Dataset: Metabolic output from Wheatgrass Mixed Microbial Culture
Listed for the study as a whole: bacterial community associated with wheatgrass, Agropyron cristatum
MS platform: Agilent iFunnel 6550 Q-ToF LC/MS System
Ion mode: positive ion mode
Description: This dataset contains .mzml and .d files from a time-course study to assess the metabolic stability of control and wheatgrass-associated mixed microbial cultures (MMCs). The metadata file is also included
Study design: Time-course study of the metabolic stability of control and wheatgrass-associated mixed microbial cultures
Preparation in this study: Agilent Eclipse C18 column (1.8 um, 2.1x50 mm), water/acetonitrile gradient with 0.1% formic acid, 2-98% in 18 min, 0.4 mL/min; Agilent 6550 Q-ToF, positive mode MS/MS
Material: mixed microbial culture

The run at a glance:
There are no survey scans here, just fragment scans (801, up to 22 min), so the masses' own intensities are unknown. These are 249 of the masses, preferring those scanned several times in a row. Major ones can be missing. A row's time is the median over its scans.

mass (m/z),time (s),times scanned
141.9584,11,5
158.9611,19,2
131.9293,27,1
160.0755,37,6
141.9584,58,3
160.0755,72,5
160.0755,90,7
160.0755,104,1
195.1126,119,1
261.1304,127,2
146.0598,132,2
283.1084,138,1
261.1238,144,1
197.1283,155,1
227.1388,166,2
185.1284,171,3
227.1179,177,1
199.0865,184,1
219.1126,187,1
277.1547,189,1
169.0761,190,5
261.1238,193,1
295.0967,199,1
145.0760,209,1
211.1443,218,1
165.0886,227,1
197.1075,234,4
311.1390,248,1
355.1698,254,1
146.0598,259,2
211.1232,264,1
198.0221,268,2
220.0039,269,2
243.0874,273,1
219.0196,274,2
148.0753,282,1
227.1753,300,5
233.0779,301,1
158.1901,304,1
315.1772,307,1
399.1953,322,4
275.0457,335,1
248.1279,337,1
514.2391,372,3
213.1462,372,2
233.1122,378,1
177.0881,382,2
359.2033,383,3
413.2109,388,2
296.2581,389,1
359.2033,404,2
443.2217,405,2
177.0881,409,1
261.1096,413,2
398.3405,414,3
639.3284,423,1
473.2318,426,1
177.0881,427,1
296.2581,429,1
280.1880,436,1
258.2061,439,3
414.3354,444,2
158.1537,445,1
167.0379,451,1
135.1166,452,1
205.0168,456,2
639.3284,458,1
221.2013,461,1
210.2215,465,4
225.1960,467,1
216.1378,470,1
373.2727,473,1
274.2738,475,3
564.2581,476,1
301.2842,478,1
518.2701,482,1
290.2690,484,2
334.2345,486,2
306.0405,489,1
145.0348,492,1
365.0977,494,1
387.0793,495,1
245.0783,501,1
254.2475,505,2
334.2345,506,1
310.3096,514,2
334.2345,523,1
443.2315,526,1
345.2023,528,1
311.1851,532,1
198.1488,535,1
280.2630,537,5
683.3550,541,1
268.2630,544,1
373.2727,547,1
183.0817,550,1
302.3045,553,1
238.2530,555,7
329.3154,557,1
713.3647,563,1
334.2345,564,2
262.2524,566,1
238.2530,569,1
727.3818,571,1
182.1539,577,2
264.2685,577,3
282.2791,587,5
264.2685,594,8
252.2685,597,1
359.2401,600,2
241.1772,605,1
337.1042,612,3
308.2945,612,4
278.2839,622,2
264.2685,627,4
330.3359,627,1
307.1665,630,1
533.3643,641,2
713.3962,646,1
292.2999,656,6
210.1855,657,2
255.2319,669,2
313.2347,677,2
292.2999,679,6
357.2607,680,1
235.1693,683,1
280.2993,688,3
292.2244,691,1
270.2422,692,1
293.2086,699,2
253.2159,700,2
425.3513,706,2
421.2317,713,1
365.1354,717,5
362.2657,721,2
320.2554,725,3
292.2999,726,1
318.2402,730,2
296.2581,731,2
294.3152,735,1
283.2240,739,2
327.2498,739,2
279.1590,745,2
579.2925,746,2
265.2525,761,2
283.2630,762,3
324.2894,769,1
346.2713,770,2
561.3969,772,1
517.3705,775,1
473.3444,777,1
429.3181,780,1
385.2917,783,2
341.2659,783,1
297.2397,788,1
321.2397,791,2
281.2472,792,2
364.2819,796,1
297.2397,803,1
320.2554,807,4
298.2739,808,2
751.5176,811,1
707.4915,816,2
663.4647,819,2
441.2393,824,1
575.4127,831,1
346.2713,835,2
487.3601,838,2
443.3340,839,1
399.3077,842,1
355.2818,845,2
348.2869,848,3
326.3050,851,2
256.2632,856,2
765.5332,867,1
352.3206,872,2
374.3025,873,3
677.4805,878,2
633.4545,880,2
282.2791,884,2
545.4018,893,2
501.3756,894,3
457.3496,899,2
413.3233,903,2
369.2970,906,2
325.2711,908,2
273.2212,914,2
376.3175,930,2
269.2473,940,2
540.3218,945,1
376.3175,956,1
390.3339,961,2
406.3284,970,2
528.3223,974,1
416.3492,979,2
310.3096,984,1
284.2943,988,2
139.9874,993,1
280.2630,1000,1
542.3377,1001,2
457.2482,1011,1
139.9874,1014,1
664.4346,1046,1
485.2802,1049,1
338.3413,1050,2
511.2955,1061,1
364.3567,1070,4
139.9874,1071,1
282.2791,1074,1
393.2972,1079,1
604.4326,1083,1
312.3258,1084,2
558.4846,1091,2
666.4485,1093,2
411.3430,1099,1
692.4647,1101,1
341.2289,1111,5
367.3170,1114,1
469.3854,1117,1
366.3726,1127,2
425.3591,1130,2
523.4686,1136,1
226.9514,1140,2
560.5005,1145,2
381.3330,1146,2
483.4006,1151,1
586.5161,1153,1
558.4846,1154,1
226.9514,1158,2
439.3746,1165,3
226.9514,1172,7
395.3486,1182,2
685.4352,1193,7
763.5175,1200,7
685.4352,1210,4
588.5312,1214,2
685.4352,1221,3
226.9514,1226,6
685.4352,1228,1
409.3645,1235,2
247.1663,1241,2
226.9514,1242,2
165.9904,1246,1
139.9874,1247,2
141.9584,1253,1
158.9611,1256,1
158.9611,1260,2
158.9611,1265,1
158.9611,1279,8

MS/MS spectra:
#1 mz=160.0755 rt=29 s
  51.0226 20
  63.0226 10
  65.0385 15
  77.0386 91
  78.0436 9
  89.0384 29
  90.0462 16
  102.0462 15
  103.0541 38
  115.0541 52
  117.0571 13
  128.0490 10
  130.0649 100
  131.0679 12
Likely formula C10H9NO ([M+H]+, ion C10H10NO+). (p = 0.99).
Assigned peaks: 130.0649 = C9H8N+ loss of CH2O; 128.0490 = C9H6N+ loss of CH4O; 115.0541 = C9H7+ loss of CH3NO; 103.0541 = C8H7+ loss of C2H3NO; 102.0462 = C8H6+•; 90.0462 = C7H6+•; 89.0384 = C7H5+ loss of C3H5NO; 77.0386 = C6H5+ loss of C4H5NO; 65.0385 = C5H5+ loss of C5H5NO; 63.0226 = C5H3+ loss of C5H7NO; 51.0226 = C4H3+

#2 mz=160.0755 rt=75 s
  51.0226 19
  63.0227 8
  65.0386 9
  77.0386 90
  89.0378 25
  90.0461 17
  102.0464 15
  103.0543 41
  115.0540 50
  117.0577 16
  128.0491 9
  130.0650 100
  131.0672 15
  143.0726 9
Likely formula C10H9NO ([M+H]+, ion C10H10NO+). (p = 0.99).
Assigned peaks: 130.0650 = C9H8N+ loss of CH2O; 128.0491 = C9H6N+ loss of CH4O; 115.0540 = C9H7+ loss of CH3NO; 103.0543 = C8H7+ loss of C2H3NO; 102.0464 = C8H6+•; 90.0461 = C7H6+•; 89.0378 = C7H5+ loss of C3H5NO; 77.0386 = C6H5+ loss of C4H5NO; 65.0386 = C5H5+ loss of C5H5NO; 63.0227 = C5H3+ loss of C5H7NO; 51.0226 = C4H3+

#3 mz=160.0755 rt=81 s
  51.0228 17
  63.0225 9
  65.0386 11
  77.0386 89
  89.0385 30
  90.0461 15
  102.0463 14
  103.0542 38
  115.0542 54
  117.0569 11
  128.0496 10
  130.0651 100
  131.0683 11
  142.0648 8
Likely formula C10H9NO ([M+H]+, ion C10H10NO+). (p = 0.99).
Assigned peaks: 142.0648 = C10H8N+ loss of H2O; 130.0651 = C9H8N+ loss of CH2O; 128.0496 = C9H6N+ loss of CH4O; 115.0542 = C9H7+ loss of CH3NO; 103.0542 = C8H7+ loss of C2H3NO; 102.0463 = C8H6+•; 90.0461 = C7H6+•; 89.0385 = C7H5+ loss of C3H5NO; 77.0386 = C6H5+ loss of C4H5NO; 65.0386 = C5H5+ loss of C5H5NO; 63.0225 = C5H3+ loss of C5H7NO; 51.0228 = C4H3+

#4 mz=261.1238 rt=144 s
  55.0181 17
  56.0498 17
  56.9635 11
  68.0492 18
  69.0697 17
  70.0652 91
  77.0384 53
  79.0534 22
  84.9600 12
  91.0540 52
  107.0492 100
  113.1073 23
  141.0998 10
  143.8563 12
[M+H]+ of C14H16N2O3; probably cyclo(tyrosyl-prolyl), O=C1NC(Cc2ccc(O)cc2)C(=O)N2CCCC12 or a near isomer. (p = 0.86). Likely class: Carboxylic acids and derivatives.
Assigned peaks: 113.1073 = C6H13N2+; 107.0492 = C7H7O+; 91.0540 = C7H7+; 79.0534 = C6H7+; 77.0384 = C6H5+; 70.0652 = C4H8N+; 69.0697 = C5H9+; 68.0492 = C4H6N+; 56.0498 = C3H6N+; 55.0181 = C3H3O+

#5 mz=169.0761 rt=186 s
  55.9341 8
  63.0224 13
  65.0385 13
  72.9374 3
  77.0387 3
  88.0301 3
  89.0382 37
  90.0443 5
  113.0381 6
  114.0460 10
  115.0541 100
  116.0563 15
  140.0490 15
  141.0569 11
Tentatively Norharman, c1ccc2c(c1)[nH]c1cnccc12 or a related isomer (C11H8N2, [M+H]+). (p = 0.67). Likely class: Indoles and derivatives.
Assigned peaks: 141.0569 = C10H7N+•; 140.0490 = C10H6N+ loss of CH3N; 115.0541 = C9H7+ loss of C2H2N2; 114.0460 = C9H6+•; 113.0381 = C9H5+ loss of C2H4N2; 89.0382 = C7H5+ loss of C4H4N2; 65.0385 = C5H5+; 63.0224 = C5H3+

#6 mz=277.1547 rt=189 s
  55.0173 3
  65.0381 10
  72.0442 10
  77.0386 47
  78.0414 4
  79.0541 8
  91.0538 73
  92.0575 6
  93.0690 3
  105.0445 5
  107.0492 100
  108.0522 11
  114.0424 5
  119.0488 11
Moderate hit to Cyclo(Tyr-Leu), c1(CC2NC(=O)C(CC(C)C)NC2=O)ccc(O)cc1; C15H20N2O3 as [M+H]+. The formula is firmer than the structure.
Assigned peaks: 119.0488 = C8H7O+; 107.0492 = C7H7O+; 93.0690 = C7H9+; 91.0538 = C7H7+; 79.0541 = C6H7+; 77.0386 = C6H5+; 72.0442 = C3H6NO+

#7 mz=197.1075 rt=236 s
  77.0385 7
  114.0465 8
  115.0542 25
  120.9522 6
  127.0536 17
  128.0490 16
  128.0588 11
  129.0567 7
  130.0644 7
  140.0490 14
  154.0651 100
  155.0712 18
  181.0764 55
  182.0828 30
Likely formula C13H12N2 ([M+H]+, ion C13H13N2+). (p = 0.98).
Assigned peaks: 182.0828 = C12H10N2+•; 181.0764 = C12H9N2+ loss of CH4; 154.0651 = C11H8N+ loss of C2H5N; 140.0490 = C10H6N+ loss of C3H7N; 130.0644 = C9H8N+ loss of C4H5N; 128.0490 = C9H6N+ loss of C4H7N; 127.0536 = C10H7+ loss of C3H6N2; 115.0542 = C9H7+ loss of C4H6N2; 77.0385 = C6H5+
Ranked candidates for C13H12N2 [M+H]+: Ethylbeta-carboline, CCc1nccc2c1[nH]c1ccccc12, p=44%; something else, p=56%

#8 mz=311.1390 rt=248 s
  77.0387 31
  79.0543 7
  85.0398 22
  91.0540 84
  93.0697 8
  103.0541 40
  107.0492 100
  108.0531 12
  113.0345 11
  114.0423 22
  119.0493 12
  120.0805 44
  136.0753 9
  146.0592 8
Tentatively cyclo(L-Tyr-Phe), O=C1NC(Cc2ccc(O)cc2)C(=O)NC1Cc1ccccc1 or a related isomer (C18H18N2O3, [M+H]+). (p = 0.51). Likely class: Carboxylic acids and derivatives.
Assigned peaks: 146.0592 = C9H8NO+; 136.0753 = C8H10NO+; 120.0805 = C8H10N+; 119.0493 = C8H7O+; 113.0345 = C4H5N2O2+; 107.0492 = C7H7O+; 103.0541 = C8H7+; 93.0697 = C7H9+; 91.0540 = C7H7+; 85.0398 = C3H5N2O+; 79.0543 = C6H7+; 77.0387 = C6H5+
Ranked candidates for C18H18N2O3 [M+H]+: cyclo(L-Tyr-Phe), O=C1NC(Cc2ccc(O)cc2)C(=O)NC1Cc1ccccc1, p=33%; something else, p=67%

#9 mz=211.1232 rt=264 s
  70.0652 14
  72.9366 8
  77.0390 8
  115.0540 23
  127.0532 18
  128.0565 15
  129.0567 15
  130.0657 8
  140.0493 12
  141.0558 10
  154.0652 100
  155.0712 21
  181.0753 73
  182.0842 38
Tentatively 1-propyl-9H-pyrido[3,4-b]indole, CCCc1nccc2c1[nH]c1ccccc12 (C14H14N2, [M+H]+). (p = 0.62).
Assigned peaks: 182.0842 = C12H10N2+•; 181.0753 = C12H9N2+ loss of C2H6; 154.0652 = C11H8N+ loss of C3H7N; 140.0493 = C10H6N+ loss of C4H9N; 130.0657 = C9H8N+ loss of C5H7N; 129.0567 = C9H7N+•; 127.0532 = C10H7+ loss of C4H8N2; 115.0540 = C9H7+ loss of C5H8N2; 77.0390 = C6H5+; 70.0652 = C4H8N+
Ranked candidates for C14H14N2 [M+H]+: 1-propyl-9H-pyrido[3,4-b]indole, CCCc1nccc2c1[nH]c1ccccc12, p=62%; something else, p=38%

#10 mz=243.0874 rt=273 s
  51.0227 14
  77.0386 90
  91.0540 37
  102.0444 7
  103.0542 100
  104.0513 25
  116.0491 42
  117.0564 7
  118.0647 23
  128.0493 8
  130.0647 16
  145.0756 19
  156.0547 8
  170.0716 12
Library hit: lumichrome; C12H10N4O2; [M+H]+; Cc1cc2nc3[nH]c(=O)[nH]c(=O)c3nc2cc1C. Class: Organoheterocyclic compounds / Pteridines and derivatives.
Assigned peaks: 170.0716 = C10H8N3+ loss of C2H3NO2; 156.0547 = C9H6N3+ loss of C3H5NO2; 145.0756 = C9H9N2+ loss of C3H2N2O2; 130.0647 = C9H8N+; 128.0493 = C9H6N+; 118.0647 = C8H8N+; 116.0491 = C8H6N+; 103.0542 = C8H7+; 91.0540 = C7H7+; 77.0386 = C6H5+ phenyl; 51.0227 = C4H3+

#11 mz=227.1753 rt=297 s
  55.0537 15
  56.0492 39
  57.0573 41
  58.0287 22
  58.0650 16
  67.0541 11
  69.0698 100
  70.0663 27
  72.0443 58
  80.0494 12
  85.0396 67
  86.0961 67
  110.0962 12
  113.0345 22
Likely formula C12H22N2O2 ([M+H]+, ion C12H23N2O2+). (p = 0.99). Likely class: Carboxylic acids and derivatives.
Assigned peaks: 113.0345 = C4H5N2O2+; 110.0962 = C7H12N+; 86.0961 = C5H12N+; 85.0396 = C3H5N2O+; 80.0494 = C5H6N+; 72.0443 = C3H6NO+; 69.0698 = C5H9+; 67.0541 = C5H7+; 58.0650 = C3H8N+; 58.0287 = C2H4NO+; 56.0492 = C3H6N+; 55.0537 = C4H7+

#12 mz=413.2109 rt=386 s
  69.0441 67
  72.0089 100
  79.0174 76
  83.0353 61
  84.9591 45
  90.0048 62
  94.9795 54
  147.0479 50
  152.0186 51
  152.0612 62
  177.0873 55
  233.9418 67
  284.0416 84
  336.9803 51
Tentatively Hexa(methoxymethyl)melamine, COCN(COC)c1nc(N(COC)COC)nc(N(COC)COC)n1 (C15H30N6O6, [M+Na]+). A better scan would help confirm this. (p = 0.67).
Assigned peaks: 152.0186 = C3H6NO6+; 79.0174 = C5H3O+; 72.0089 = C2H2NO2+; 69.0441 = C3H5N2+
Ranked candidates for C15H30N6O6 [M+Na]+: Hexa(methoxymethyl)melamine, COCN(COC)c1nc(N(COC)COC)nc(N(COC)COC)n1, p=67%; something else, p=33%

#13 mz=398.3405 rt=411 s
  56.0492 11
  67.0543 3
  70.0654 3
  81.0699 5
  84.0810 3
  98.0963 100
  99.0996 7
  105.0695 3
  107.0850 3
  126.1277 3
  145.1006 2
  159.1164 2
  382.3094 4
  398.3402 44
[M+H]+, C27H43NO, CC1CCC2C(C)C3C(CC4C5CC=C6CC(O)CCC6(C)C5CCC43C)N2C1, Solanidine [level 2].
Assigned peaks: 398.3402 = C27H44NO+ (precursor); 382.3094 = C26H40NO+ loss of CH4; 159.1164 = C12H15+; 145.1006 = C11H13+; 126.1277 = C8H16N+; 107.0850 = C8H11+; 105.0695 = C8H9+; 98.0963 = C6H12N+; 84.0810 = C5H10N+ tetrahydropyridinium (piperidine type); 81.0699 = C6H9+; 70.0654 = C4H8N+ pyrrolinium (proline/pyrrolidine immonium); 67.0543 = C5H7+; 56.0492 = C3H6N+

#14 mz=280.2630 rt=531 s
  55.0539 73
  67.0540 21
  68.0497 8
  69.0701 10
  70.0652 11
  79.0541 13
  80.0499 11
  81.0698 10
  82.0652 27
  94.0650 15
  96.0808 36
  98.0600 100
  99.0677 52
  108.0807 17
Likely formula C18H33NO ([M+H]+, ion C18H34NO+). (p = 0.86).
Assigned peaks: 108.0807 = C7H10N+; 98.0600 = C5H8NO+; 96.0808 = C6H10N+; 94.0650 = C6H8N+; 82.0652 = C5H8N+; 81.0698 = C6H9+; 80.0499 = C5H6N+; 79.0541 = C6H7+; 70.0652 = C4H8N+; 69.0701 = C5H9+; 68.0497 = C4H6N+; 67.0540 = C5H7+; 55.0539 = C4H7+

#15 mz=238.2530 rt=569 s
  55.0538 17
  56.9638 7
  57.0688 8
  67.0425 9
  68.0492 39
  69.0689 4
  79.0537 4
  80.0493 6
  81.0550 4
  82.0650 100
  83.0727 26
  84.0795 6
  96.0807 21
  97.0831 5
Tentatively 5-methyl-4-undecyl-3,4-dihydro-2H-pyrrole, CCCCCCCCCCCC1CCN=C1C or a related isomer (C16H31N, [M+H]+). (p = 0.52).
Assigned peaks: 96.0807 = C6H10N+; 82.0650 = C5H8N+; 68.0492 = C4H6N+; 57.0688 = C4H9+; 55.0538 = C4H7+

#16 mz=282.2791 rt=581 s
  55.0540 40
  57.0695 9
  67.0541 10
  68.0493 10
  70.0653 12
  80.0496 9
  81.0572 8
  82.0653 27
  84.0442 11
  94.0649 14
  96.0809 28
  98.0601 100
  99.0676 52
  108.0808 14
Likely formula C18H35NO ([M+H]+, ion C18H36NO+). (p = 0.93).
Assigned peaks: 108.0808 = C7H10N+; 98.0601 = C5H8NO+; 96.0809 = C6H10N+; 94.0649 = C6H8N+; 84.0442 = C4H6NO+; 82.0653 = C5H8N+; 80.0496 = C5H6N+; 70.0653 = C4H8N+; 68.0493 = C4H6N+; 67.0541 = C5H7+; 57.0695 = C4H9+; 55.0540 = C4H7+

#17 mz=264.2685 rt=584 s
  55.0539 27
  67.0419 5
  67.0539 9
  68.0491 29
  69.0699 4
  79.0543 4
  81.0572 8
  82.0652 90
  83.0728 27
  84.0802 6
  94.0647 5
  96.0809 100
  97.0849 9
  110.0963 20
Likely formula C18H33N ([M+H]+, ion C18H34N+). (p = 0.79).
Assigned peaks: 110.0963 = C7H12N+; 96.0809 = C6H10N+; 94.0647 = C6H8N+; 84.0802 = C5H10N+; 82.0652 = C5H8N+; 68.0491 = C4H6N+; 67.0539 = C5H7+; 55.0539 = C4H7+

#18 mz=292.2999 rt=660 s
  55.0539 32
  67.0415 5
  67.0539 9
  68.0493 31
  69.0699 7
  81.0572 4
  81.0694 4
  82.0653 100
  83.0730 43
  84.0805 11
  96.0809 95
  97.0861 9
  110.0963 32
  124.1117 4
Likely formula C20H37N ([M+H]+, ion C20H38N+). (p = 0.95).
Assigned peaks: 110.0963 = C7H12N+; 96.0809 = C6H10N+; 84.0805 = C5H10N+; 82.0653 = C5H8N+; 81.0694 = C6H9+; 69.0699 = C5H9+; 68.0493 = C4H6N+; 67.0539 = C5H7+; 55.0539 = C4H7+
Ranked candidates for C20H37N [M+H]+: CCCCCCC=CCCCCCCCC1CCN=C1C (in silico), p=10%; something else, p=90%

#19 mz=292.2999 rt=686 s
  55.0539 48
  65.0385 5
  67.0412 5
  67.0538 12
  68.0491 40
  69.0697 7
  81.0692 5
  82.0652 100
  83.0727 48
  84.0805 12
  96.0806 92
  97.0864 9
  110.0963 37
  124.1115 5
Likely formula C20H37N ([M+H]+, ion C20H38N+). (p = 0.95).
Assigned peaks: 124.1115 = C8H14N+; 110.0963 = C7H12N+; 96.0806 = C6H10N+; 84.0805 = C5H10N+; 82.0652 = C5H8N+; 81.0692 = C6H9+; 69.0697 = C5H9+; 68.0491 = C4H6N+; 67.0538 = C5H7+; 65.0385 = C5H5+; 55.0539 = C4H7+
Ranked candidates for C20H37N [M+H]+: CCCCCCC=CCCCCCCCC1CCN=C1C (in silico), p=10%; something else, p=90%

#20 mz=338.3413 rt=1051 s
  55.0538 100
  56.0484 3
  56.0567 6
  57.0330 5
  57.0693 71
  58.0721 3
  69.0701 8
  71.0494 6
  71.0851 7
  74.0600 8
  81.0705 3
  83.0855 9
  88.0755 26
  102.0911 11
Tentatively N-cyclohexylhexadecanamide, CCCCCCCCCCCCCCCC(=O)NC1CCCCC1 or a related isomer (C22H43NO, [M+H]+). (p = 0.51). Likely class: Fatty Acyls.
Assigned peaks: 102.0911 = C5H12NO+; 88.0755 = C4H10NO+; 83.0855 = C6H11+; 74.0600 = C3H8NO+; 71.0851 = C5H11+; 71.0494 = C4H7O+; 69.0701 = C5H9+; 57.0693 = C4H9+; 57.0330 = C3H5O+; 55.0538 = C4H7+

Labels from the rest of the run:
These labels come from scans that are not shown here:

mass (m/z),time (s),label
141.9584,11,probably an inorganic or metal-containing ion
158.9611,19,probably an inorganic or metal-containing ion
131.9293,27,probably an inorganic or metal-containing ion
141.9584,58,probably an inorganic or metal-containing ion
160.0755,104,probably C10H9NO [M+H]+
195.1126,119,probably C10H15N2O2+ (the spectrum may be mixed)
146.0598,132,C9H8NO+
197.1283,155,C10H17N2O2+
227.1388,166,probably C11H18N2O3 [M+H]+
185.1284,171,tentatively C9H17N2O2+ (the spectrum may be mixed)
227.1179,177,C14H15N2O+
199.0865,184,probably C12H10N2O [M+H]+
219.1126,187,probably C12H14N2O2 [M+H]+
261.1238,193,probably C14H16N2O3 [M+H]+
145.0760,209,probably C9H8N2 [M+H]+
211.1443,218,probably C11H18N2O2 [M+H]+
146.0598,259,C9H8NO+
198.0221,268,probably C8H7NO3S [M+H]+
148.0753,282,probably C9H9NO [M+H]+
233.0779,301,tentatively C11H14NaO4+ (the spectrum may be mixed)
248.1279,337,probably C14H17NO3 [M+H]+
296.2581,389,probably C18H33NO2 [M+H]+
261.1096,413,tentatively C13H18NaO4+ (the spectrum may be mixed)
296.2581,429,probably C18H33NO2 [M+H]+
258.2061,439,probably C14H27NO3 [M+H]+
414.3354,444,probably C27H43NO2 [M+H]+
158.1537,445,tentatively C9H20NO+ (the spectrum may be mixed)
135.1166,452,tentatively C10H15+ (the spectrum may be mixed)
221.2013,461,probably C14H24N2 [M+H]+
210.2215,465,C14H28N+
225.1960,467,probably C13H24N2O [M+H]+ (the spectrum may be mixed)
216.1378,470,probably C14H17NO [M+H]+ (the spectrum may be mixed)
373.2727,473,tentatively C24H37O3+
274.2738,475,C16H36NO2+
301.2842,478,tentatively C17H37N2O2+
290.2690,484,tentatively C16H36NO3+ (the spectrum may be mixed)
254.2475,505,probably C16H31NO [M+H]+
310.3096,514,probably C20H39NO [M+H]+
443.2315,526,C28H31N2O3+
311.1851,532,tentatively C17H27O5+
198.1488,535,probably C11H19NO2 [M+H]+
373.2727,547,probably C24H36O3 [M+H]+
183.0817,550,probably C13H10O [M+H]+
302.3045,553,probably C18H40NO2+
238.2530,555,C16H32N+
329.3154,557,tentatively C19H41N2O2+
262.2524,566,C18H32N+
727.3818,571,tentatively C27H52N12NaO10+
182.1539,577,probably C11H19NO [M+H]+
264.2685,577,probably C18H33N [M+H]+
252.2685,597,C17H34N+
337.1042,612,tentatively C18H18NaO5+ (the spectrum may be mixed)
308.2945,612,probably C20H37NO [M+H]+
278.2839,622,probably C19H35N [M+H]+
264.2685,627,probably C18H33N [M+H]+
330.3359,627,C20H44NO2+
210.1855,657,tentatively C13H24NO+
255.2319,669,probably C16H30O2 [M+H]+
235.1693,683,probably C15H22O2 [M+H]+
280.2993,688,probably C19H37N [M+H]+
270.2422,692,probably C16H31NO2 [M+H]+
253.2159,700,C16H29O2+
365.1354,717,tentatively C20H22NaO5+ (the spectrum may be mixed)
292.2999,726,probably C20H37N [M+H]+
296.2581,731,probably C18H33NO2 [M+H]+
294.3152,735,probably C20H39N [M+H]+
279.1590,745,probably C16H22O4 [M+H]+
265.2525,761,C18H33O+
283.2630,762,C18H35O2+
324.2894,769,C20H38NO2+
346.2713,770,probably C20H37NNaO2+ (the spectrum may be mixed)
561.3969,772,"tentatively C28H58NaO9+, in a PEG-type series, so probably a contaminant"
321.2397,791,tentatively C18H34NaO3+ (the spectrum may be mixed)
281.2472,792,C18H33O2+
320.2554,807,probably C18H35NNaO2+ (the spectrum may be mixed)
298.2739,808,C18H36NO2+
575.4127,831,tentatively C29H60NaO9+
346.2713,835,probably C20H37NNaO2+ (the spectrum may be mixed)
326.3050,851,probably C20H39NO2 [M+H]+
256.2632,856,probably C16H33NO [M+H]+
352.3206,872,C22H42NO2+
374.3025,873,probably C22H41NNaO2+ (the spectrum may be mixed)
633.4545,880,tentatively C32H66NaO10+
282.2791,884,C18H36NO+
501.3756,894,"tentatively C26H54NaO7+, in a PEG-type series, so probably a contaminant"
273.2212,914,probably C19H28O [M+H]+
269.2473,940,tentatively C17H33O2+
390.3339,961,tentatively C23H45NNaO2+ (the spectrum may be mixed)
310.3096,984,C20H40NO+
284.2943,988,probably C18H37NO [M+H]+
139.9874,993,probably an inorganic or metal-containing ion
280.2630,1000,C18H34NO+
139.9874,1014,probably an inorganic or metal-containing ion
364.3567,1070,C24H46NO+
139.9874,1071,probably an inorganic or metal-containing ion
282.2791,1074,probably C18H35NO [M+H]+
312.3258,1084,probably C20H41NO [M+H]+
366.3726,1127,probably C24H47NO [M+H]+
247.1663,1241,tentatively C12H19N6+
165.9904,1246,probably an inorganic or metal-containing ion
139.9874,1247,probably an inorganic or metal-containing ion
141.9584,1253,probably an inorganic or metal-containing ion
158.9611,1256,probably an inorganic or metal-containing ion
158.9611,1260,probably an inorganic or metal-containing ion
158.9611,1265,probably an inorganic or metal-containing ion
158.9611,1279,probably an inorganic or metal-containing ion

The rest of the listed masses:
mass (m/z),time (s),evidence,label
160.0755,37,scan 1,probably C10H9NO [M+H]+
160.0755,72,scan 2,probably C10H9NO [M+H]+
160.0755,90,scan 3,probably C10H9NO [M+H]+
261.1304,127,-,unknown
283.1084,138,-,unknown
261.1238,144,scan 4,"likely cyclo(tyrosyl-prolyl) or an isomer, C14H16N2O3 [M+H]+"
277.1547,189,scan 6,"tentatively Cyclo(Tyr-Leu) or an isomer, C15H20N2O3 [M+H]+"
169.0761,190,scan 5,"tentatively Norharman or an isomer, C11H8N2 [M+H]+"
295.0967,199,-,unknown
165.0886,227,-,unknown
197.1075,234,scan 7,probably C13H12N2 [M+H]+
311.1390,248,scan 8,"tentatively cyclo(L-Tyr-Phe) or an isomer, C18H18N2O3 [M+H]+"
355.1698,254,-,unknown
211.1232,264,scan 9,"tentatively 1-propyl-9H-pyrido[3,4-b]indole, C14H14N2 [M+H]+"
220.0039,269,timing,probably [M+Na]+ of the molecule that gives 198.0221 (C8H7NO3S)
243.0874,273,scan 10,"putatively lumichrome, C12H10N4O2 [M+H]+"
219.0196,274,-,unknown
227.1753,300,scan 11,probably C12H22N2O2 [M+H]+
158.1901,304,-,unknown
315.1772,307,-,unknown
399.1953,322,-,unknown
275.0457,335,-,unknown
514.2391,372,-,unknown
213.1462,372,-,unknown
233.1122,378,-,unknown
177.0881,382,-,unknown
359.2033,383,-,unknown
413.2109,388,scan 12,"tentatively Hexa(methoxymethyl)melamine, C15H30N6O6 [M+Na]+, usually a lab contaminant"
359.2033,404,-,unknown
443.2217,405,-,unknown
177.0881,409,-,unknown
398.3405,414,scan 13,"putatively Solanidine, C27H43NO [M+H]+"
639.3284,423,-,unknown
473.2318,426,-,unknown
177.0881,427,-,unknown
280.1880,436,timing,probably [M+Na]+ of the molecule that gives 258.2061 (C14H27NO3)
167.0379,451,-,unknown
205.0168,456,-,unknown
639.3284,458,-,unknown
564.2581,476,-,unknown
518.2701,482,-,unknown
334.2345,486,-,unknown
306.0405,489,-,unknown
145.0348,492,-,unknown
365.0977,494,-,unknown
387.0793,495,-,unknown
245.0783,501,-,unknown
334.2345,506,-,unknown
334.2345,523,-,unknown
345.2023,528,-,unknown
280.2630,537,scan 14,probably C18H33NO [M+H]+
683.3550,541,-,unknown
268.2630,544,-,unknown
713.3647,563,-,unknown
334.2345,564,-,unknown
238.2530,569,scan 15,"tentatively 5-methyl-4-undecyl-3,4-dihydro-2H-pyrrole or an isomer, C16H31N [M+H]+"
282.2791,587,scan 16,probably C18H35NO [M+H]+
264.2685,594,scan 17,probably C18H33N [M+H]+
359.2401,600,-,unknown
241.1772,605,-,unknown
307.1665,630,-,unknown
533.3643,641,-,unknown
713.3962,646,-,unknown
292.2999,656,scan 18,probably C20H37N [M+H]+
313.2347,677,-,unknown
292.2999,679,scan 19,probably C20H37N [M+H]+
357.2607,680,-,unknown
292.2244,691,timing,probably [M+Na]+ of the molecule that gives 270.2422 (C16H31NO2)
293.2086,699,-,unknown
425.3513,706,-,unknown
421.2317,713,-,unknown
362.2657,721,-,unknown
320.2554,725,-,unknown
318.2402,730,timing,probably [M+Na]+ of the molecule that gives 296.2581 (C18H33NO2)
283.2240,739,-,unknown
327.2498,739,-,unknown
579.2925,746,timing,probably [2M+Na]+ of the molecule that gives 279.1590 (C16H22O4)
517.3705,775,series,"likely a PEG-type polymer or detergent, one of a series 44.026 Da apart in neutral mass"
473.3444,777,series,"likely a PEG-type polymer or detergent, one of a series 44.026 Da apart in neutral mass"
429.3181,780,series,"likely a PEG-type polymer or detergent, one of a series 44.026 Da apart in neutral mass"
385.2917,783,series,"likely a PEG-type polymer or detergent, one of a series 44.026 Da apart in neutral mass"
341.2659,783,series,"likely a PEG-type polymer or detergent, one of a series 44.026 Da apart in neutral mass"
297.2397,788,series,"likely a PEG-type polymer or detergent, one of a series 44.026 Da apart in neutral mass"
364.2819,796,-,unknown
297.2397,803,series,"likely a PEG-type polymer or detergent, one of a series 44.026 Da apart in neutral mass"
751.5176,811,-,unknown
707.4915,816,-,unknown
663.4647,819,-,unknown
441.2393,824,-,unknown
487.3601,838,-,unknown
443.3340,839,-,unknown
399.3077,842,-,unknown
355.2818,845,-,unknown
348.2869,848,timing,probably [M+Na]+ of the molecule that gives 326.3050 (C20H39NO2)
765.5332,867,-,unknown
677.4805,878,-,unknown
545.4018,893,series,"likely a PEG-type polymer or detergent, one of a series 44.026 Da apart in neutral mass"
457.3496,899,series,"likely a PEG-type polymer or detergent, one of a series 44.026 Da apart in neutral mass"
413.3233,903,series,"likely a PEG-type polymer or detergent, one of a series 44.026 Da apart in neutral mass"
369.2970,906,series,"likely a PEG-type polymer or detergent, one of a series 44.026 Da apart in neutral mass"
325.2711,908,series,"likely a PEG-type polymer or detergent, one of a series 44.026 Da apart in neutral mass"
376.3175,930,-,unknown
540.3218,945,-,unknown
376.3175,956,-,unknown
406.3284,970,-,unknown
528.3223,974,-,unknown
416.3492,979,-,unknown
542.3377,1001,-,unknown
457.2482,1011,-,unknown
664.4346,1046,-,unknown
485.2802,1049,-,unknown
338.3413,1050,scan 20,"tentatively N-cyclohexylhexadecanamide or an isomer, C22H43NO [M+H]+, usually a lab contaminant"
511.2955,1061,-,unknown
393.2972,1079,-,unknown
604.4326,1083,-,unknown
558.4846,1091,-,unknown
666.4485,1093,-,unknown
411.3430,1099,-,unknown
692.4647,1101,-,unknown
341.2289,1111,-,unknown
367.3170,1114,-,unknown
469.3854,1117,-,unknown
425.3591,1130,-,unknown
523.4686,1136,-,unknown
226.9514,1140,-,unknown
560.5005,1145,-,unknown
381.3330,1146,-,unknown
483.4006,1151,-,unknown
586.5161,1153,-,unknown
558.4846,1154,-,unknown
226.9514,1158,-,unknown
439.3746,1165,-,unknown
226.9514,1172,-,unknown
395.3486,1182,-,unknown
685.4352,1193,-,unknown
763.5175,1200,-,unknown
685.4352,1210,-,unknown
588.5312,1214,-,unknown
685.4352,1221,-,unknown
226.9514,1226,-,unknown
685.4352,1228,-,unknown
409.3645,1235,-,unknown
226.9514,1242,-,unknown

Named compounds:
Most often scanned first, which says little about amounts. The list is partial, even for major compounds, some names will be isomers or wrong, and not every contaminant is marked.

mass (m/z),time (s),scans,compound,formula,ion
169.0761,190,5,tentatively Norharman or an isomer,C11H8N2,[M+H]+
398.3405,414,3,putatively Solanidine,C27H43NO,[M+H]+
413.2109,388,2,"tentatively Hexa(methoxymethyl)melamine, usually a lab contaminant",C15H30N6O6,[M+Na]+
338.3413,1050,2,"tentatively N-cyclohexylhexadecanamide or an isomer, usually a lab contaminant",C22H43NO,[M+H]+
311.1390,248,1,tentatively cyclo(L-Tyr-Phe) or an isomer,C18H18N2O3,[M+H]+
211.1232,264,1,"tentatively 1-propyl-9H-pyrido[3,4-b]indole",C14H14N2,[M+H]+
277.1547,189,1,tentatively Cyclo(Tyr-Leu) or an isomer,C15H20N2O3,[M+H]+
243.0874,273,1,putatively lumichrome,C12H10N4O2,[M+H]+
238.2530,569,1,"tentatively 5-methyl-4-undecyl-3,4-dihydro-2H-pyrrole or an isomer",C16H31N,[M+H]+
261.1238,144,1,likely cyclo(tyrosyl-prolyl) or an isomer,C14H16N2O3,[M+H]+